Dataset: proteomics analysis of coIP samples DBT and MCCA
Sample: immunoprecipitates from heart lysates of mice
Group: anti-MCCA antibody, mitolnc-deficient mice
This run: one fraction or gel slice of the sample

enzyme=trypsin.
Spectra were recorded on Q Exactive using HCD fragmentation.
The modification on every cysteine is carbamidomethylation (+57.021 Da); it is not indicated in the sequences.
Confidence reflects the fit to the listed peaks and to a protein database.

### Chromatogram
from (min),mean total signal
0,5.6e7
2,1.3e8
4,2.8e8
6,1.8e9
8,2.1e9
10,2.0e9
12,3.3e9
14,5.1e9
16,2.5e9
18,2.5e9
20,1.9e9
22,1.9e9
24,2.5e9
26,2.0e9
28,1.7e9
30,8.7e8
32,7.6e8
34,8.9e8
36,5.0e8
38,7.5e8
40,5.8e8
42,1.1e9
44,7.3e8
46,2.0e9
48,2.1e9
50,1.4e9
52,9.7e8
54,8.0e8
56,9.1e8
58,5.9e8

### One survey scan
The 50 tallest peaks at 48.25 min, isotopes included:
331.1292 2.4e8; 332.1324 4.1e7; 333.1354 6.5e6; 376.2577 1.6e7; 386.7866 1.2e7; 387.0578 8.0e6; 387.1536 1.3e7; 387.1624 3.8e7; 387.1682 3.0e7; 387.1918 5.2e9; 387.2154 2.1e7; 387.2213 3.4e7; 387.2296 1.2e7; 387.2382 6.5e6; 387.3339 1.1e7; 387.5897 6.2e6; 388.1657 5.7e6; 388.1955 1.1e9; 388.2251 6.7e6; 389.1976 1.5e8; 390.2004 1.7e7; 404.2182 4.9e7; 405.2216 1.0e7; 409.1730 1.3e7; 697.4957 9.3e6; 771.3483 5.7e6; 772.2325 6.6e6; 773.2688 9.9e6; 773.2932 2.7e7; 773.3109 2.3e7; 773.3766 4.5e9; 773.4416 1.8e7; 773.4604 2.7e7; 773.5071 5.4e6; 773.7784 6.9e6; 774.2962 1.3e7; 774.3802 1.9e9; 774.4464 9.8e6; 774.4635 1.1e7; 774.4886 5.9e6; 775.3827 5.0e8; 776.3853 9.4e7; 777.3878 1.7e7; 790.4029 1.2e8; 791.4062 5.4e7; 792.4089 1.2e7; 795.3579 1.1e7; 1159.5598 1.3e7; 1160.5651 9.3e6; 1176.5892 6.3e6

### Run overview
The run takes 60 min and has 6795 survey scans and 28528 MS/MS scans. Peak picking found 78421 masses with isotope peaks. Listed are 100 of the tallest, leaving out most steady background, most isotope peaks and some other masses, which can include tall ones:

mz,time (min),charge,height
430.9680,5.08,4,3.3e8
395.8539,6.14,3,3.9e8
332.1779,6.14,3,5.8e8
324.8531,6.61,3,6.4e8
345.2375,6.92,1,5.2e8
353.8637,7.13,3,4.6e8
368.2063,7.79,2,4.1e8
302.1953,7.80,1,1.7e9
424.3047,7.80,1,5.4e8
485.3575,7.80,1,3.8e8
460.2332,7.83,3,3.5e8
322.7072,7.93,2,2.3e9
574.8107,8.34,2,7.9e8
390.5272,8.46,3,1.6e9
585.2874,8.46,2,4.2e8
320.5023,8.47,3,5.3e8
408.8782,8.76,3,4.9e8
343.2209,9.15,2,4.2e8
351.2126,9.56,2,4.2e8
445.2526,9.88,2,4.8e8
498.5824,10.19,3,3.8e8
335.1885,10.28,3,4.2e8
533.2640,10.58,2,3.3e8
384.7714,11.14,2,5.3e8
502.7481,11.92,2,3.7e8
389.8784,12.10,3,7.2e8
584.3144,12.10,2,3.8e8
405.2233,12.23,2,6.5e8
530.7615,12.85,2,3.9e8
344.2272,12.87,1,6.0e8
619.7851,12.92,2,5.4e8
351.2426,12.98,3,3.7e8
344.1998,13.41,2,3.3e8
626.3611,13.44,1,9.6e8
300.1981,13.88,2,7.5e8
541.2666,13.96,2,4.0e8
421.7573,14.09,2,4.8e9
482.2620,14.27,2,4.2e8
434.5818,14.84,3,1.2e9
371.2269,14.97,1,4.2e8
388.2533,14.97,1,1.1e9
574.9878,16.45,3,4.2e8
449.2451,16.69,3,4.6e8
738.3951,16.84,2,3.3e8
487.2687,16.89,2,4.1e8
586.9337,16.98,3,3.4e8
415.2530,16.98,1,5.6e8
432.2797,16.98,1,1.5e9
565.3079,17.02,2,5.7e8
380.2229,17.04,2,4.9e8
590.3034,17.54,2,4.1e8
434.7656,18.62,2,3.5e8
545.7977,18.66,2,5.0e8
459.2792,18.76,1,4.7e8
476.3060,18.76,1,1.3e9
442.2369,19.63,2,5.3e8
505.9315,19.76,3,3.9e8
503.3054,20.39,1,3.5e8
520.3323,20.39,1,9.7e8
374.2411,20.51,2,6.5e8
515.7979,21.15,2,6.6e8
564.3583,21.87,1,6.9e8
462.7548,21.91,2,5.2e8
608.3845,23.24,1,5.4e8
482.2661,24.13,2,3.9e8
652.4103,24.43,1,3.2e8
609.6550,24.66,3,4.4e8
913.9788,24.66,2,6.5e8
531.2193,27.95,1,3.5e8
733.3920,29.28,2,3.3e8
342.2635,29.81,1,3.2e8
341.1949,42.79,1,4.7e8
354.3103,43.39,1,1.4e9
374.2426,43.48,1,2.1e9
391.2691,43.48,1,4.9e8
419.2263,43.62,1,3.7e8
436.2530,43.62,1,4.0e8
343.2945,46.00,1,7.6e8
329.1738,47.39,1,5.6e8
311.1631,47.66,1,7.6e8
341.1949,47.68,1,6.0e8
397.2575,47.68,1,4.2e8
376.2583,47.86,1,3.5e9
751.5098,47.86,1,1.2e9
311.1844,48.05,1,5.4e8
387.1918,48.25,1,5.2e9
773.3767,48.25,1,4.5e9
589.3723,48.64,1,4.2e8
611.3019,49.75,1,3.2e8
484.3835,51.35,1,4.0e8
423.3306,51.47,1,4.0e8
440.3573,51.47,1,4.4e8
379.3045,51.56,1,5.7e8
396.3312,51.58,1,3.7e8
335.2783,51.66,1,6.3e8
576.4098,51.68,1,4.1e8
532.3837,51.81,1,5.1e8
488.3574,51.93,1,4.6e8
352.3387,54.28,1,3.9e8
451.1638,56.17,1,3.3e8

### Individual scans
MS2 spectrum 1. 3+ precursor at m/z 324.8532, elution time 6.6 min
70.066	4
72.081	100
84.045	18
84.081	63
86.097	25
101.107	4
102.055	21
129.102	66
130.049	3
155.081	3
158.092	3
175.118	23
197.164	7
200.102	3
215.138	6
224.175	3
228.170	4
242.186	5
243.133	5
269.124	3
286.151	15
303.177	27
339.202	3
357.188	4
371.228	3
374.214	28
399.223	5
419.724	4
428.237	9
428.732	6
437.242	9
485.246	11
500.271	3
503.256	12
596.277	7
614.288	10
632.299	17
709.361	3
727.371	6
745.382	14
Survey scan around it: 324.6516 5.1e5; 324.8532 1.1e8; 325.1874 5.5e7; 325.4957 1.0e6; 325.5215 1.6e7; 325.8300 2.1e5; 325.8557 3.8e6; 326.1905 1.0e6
Likeliest peptide: VKLEEAQR (prob. 99%)
Annotation: 72.081 immonium V, 84.045 immonium E-H2O, 84.081 immonium K-NH3, 86.097 immonium L/I, 101.107 immonium K, 102.055 immonium E, 158.092 y1-NH3, 175.118 y1, 200.102 internal AQ, 215.138 internal LE-CO, 228.170 b2, 242.186 internal KL, 243.133 internal LE, 286.151 y2-NH3, 303.177 y2, 357.188 y3-NH3, 371.228 internal KLE, 374.214 y3, 428.237 y7-H2O^2+, 428.732 y7-NH3^2+, 437.242 y7^2+, 485.246 y4-H2O, 500.271 internal KLEE, 503.256 y4, 614.288 y5-H2O, 632.299 y5, 727.371 y6-H2O, 745.382 y6

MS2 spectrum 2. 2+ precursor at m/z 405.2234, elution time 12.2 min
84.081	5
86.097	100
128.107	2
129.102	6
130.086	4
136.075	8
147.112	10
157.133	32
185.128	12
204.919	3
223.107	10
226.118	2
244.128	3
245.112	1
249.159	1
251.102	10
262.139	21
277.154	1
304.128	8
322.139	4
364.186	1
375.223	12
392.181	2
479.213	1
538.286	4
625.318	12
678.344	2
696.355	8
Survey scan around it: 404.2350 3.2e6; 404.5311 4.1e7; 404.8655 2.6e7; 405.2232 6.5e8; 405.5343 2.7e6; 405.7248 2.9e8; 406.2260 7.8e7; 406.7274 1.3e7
Likeliest peptide: LASYLDK (prob. 99%)
Annotation: 84.081 immonium K-NH3, 86.097 immonium L/I, 129.102 y1-H2O, 130.086 y1-NH3, 136.075 immonium Y, 147.112 y1, 157.133 a2, 185.128 b2, 223.107 internal SY-CO, 244.128 y2-H2O, 245.112 y2-NH3, 249.159 internal YL-CO, 251.102 internal SY, 262.139 y2, 277.154 internal YL, 304.128 internal ASY-H2O, 322.139 internal ASY, 364.186 internal SYL, 375.223 y3, 392.181 internal YLD, 479.213 internal SYLD, 538.286 y4, 625.318 y5, 678.344 y6-H2O, 696.355 y6

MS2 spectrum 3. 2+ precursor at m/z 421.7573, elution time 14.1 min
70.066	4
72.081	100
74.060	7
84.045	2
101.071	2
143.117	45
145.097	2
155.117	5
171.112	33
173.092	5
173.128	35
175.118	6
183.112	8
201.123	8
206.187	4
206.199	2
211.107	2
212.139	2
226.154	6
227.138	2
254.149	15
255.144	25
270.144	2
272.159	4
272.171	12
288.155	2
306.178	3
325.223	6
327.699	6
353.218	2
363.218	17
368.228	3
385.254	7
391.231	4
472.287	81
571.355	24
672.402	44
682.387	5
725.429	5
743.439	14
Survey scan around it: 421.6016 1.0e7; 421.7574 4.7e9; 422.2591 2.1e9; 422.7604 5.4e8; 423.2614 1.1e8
Likeliest peptide: VATVSLPR (prob. 99%)
Annotation: 70.066 immonium P, 72.081 immonium V, 74.060 immonium T, 143.117 a2, 145.097 internal AT-CO, 171.112 b2, 173.092 internal AT, 173.128 internal TV-CO, 175.118 y1, 183.112 internal TV-H2O, 201.123 internal TV, 254.149 b3-H2O, 255.144 y2-NH3, 270.144 internal TVS-H2O, 272.159 b3, 272.171 y2, 288.155 internal TVS, 327.699 y6-H2O^2+, 353.218 b4-H2O, 363.218 y7-H2O^2+, 368.228 y3-NH3, 385.254 y3, 472.287 y4, 672.402 y6, 725.429 y7-H2O, 743.439 y7

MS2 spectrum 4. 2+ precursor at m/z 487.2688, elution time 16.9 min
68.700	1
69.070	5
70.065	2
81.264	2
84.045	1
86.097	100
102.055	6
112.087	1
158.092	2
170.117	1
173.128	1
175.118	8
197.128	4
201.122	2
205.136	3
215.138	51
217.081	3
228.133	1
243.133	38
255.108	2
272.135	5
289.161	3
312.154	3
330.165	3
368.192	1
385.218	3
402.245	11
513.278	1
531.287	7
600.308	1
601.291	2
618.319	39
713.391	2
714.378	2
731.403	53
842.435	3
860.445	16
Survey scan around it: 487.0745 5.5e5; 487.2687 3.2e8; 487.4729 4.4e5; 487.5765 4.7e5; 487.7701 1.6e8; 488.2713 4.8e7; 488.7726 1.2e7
Likeliest peptide: IEISELNR (prob. 99%)
Annotation: 84.045 immonium E-H2O, 86.097 immonium L/I, 102.055 immonium E, 112.087 immonium R-NH3, 158.092 y1-NH3, 173.128 internal IS-CO, 175.118 y1, 201.122 internal IS, 215.138 a2, 217.081 internal SE, 228.133 internal LN, 243.133 b2, 272.135 y2-NH3, 289.161 y2, 312.154 internal EIS-H2O, 330.165 internal EIS, 385.218 y3-NH3, 402.245 y3, 513.278 y4-H2O, 531.287 y4, 600.308 y5-H2O, 601.291 y5-NH3, 618.319 y5, 713.391 y6-H2O, 714.378 y6-NH3, 731.403 y6, 842.435 y7-H2O, 860.445 y7

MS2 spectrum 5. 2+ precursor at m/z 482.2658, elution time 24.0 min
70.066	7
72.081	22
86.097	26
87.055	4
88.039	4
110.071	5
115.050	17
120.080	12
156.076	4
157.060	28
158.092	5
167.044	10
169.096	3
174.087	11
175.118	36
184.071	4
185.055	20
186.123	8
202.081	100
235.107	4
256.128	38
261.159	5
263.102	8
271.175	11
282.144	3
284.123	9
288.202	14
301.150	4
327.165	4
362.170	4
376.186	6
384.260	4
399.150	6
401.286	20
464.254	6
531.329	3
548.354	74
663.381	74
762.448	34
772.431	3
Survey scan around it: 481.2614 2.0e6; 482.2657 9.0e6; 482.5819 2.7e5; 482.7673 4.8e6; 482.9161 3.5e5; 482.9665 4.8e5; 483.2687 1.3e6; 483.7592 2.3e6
Likeliest peptide: SNVDFLLR (prob. 99%)
Annotation: 72.081 immonium V, 86.097 immonium L/I, 87.055 immonium N, 88.039 immonium D, 120.080 immonium F, 158.092 y1-NH3, 174.087 a2, 175.118 y1, 184.071 b2-H2O, 185.055 b2-NH3, 202.081 b2, 235.107 internal DF-CO, 261.159 internal FL, 263.102 internal DF, 271.175 y2-NH3, 284.123 b3-NH3, 288.202 y2, 301.150 b3, 362.170 internal VDF, 376.186 internal DFL, 384.260 y3-NH3, 399.150 b4-NH3, 401.286 y3, 531.329 y4-NH3, 548.354 y4, 663.381 y5, 762.448 y6

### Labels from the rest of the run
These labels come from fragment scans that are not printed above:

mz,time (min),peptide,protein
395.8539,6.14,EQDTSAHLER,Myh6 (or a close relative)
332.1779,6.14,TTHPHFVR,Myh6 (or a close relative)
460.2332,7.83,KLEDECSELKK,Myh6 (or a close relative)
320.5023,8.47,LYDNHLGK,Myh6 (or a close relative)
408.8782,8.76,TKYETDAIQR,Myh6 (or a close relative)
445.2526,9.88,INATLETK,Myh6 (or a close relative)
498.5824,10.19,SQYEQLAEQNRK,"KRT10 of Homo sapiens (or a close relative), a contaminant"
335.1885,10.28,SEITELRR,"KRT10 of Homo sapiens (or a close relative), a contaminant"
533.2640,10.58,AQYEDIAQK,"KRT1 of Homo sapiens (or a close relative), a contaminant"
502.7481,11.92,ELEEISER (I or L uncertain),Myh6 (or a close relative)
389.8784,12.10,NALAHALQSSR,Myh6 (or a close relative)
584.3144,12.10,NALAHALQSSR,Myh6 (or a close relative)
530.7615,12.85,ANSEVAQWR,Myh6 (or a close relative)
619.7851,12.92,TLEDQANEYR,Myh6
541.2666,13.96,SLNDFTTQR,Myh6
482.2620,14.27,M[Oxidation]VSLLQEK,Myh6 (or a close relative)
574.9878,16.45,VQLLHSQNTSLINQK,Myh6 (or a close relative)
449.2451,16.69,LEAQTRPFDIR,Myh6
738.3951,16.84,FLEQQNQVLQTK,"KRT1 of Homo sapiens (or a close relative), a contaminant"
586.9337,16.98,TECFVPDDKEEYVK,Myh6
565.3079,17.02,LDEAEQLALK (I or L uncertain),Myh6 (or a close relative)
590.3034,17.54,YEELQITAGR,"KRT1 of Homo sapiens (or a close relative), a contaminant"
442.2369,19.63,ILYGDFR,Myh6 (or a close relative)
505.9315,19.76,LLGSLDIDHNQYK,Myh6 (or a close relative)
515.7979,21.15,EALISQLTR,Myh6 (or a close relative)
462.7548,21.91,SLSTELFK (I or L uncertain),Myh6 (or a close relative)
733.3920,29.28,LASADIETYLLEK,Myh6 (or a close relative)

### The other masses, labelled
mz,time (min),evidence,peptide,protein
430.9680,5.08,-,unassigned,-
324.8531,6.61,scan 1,VKLEEAQR,Myh6
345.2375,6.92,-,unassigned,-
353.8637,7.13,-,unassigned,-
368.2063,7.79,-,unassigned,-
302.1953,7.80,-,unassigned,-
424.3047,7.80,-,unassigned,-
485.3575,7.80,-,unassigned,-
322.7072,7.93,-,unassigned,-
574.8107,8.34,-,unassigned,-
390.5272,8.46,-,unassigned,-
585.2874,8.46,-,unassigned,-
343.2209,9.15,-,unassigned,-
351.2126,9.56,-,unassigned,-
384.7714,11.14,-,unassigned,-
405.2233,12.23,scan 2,LASYLDK,"KRT10 of Homo sapiens (or a close relative), a contaminant"
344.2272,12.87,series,"likely a PEG-type polymer or detergent, in a series with steps of C2H4O",-
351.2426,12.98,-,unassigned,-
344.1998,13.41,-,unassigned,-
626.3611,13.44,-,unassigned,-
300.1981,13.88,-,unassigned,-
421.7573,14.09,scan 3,VATVSLPR,"Trypsin (P00761) of Sus scrofa, a contaminant"
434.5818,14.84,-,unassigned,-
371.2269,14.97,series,"likely a PEG-type polymer or detergent, in a series with steps of C2H4O",-
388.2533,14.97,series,"likely a PEG-type polymer or detergent, in a series with steps of C2H4O",-
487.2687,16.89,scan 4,IEISELNR,"KRT1 of Homo sapiens (or a close relative), a contaminant"
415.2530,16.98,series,"likely a PEG-type polymer or detergent, in a series with steps of C2H4O",-
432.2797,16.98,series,"likely a PEG-type polymer or detergent, in a series with steps of C2H4O",-
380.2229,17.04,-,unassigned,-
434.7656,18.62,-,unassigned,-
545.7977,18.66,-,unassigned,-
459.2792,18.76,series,"likely a PEG-type polymer or detergent, in a series with steps of C2H4O",-
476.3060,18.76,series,"likely a PEG-type polymer or detergent, in a series with steps of C2H4O",-
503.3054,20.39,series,"likely a PEG-type polymer or detergent, in a series with steps of C2H4O",-
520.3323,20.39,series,"likely a PEG-type polymer or detergent, in a series with steps of C2H4O",-
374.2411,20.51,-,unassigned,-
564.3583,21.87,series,"likely a PEG-type polymer or detergent, in a series with steps of C2H4O",-
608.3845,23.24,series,"likely a PEG-type polymer or detergent, in a series with steps of C2H4O",-
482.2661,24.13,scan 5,SNVDFLLR,Mccc1
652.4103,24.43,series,"likely a PEG-type polymer or detergent, in a series with steps of C2H4O",-
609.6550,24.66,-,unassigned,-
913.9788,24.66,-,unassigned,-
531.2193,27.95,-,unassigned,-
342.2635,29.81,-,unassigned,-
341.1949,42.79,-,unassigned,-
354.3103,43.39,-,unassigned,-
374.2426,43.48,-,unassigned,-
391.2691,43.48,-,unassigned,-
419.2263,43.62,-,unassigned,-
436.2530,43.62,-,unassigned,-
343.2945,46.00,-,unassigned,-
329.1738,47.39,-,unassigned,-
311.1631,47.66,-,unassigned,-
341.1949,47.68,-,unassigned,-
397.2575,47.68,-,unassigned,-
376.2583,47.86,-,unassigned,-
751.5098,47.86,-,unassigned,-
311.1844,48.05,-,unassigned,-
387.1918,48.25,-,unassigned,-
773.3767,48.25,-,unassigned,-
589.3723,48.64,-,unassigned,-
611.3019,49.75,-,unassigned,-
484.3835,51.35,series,"likely a PEG-type polymer or detergent, in a series with steps of C2H4O",-
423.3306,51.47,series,"likely a PEG-type polymer or detergent, in a series with steps of C2H4O",-
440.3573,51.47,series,"likely a PEG-type polymer or detergent, in a series with steps of C2H4O",-
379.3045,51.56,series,"likely a PEG-type polymer or detergent, in a series with steps of C2H4O",-
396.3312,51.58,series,"likely a PEG-type polymer or detergent, in a series with steps of C2H4O",-
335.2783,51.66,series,"likely a PEG-type polymer or detergent, in a series with steps of C2H4O",-
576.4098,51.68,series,"likely a PEG-type polymer or detergent, in a series with steps of C2H4O",-
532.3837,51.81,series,"likely a PEG-type polymer or detergent, in a series with steps of C2H4O",-
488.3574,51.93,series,"likely a PEG-type polymer or detergent, in a series with steps of C2H4O",-
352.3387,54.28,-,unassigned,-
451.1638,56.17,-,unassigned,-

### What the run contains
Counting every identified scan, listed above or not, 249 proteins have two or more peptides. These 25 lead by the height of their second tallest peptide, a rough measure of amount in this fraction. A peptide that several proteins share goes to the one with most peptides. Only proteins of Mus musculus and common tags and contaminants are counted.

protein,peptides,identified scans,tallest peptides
"Myosin-6 (Myh6, Q02566)",202,1144,7.2e8 6.6e8 6.4e8
"Keratin, type I cytoskeletal 10 (KRT10, P13645, Homo sapiens), a common contaminant",39,137,6.5e8 5.5e8 4.2e8
"Keratin, type II cytoskeletal 1 (KRT1, P04264, Homo sapiens), a common contaminant",56,218,4.1e8 4.1e8 3.8e8
"Methylcrotonoyl-CoA carboxylase subunit alpha, mitochondrial (Mccc1, Q99MR8)",49,267,3.9e8 3.0e8 2.6e8
"Albumin (ALB, P02769, Bos taurus), a common contaminant",47,116,2.5e8 1.8e8 1.5e8
"Keratin, type II cytoskeletal 2 epidermal (KRT2, P35908, Homo sapiens), a common contaminant",39,96,2.4e8 1.7e8 1.6e8
"ADP/ATP translocase 1 (Slc25a4, P48962)",22,36,1.2e8 1.2e8 5.9e7
"ATP-dependent RNA helicase A (Dhx9, O70133)",59,155,1.1e8 1.1e8 7.3e7
"ATP synthase F(1) complex subunit alpha, mitochondrial (Atp5f1a, Q03265)",31,61,1.1e8 1.1e8 9.5e7
"Trypsin (P00761, Sus scrofa), a common contaminant",5,60,4.8e9 7.8e7 2.9e7
"Keratin, type I cytoskeletal 9 (KRT9, P35527, Homo sapiens), a common contaminant",30,94,1.8e8 7.4e7 6.4e7
"Myosin-11 (Myh11, O08638)",114,208,6.4e7 5.9e7 5.3e7
"Collagen alpha-3(VI) chain (Col6a3, E9PWQ3)",88,169,5.7e7 5.4e7 4.8e7
"Methylcrotonoyl-CoA carboxylase beta chain, mitochondrial (Mccc2, Q3ULD5)",25,50,6.0e7 4.8e7 3.9e7
"Myosin-9 (Myh9, Q8VDD5)",125,213,1.0e8 4.7e7 4.6e7
"Actin, aortic smooth muscle (Acta2, P62737) (or a close relative)",15,25,6.0e7 4.6e7 3.5e7
"Sarcoplasmic/endoplasmic reticulum calcium ATPase 2 (Atp2a2, O55143)",46,100,4.7e7 4.3e7 3.5e7
"Collagen alpha-1(VI) chain (Col6a1, Q04857)",24,47,4.1e7 4.0e7 3.9e7
"Collagen alpha-2(VI) chain (Col6a2, Q02788)",23,43,4.3e7 3.7e7 3.5e7
"Trifunctional enzyme subunit alpha, mitochondrial (Hadha, Q8BMS1)",32,58,3.9e7 3.6e7 3.3e7
"Glycogen debranching enzyme (Agl, F8VPN4)",73,110,3.4e7 3.1e7 3.0e7
"Immunoglobulin heavy constant gamma 2A (Ighg2a, P01865) (or a close relative)",10,33,6.9e7 3.1e7 2.8e7
"Glyceraldehyde-3-phosphate dehydrogenase (Gapdh, P16858)",12,20,3.2e7 3.1e7 1.1e7
"Keratin, type II cytoskeletal 5 (KRT5, P13647, Homo sapiens), a common contaminant",29,40,3.1e7 3.0e7 2.9e7
"Keratin, type I cytoskeletal 14 (KRT14, P02533, Homo sapiens), a common contaminant",26,40,3.1e7 2.9e7 2.6e7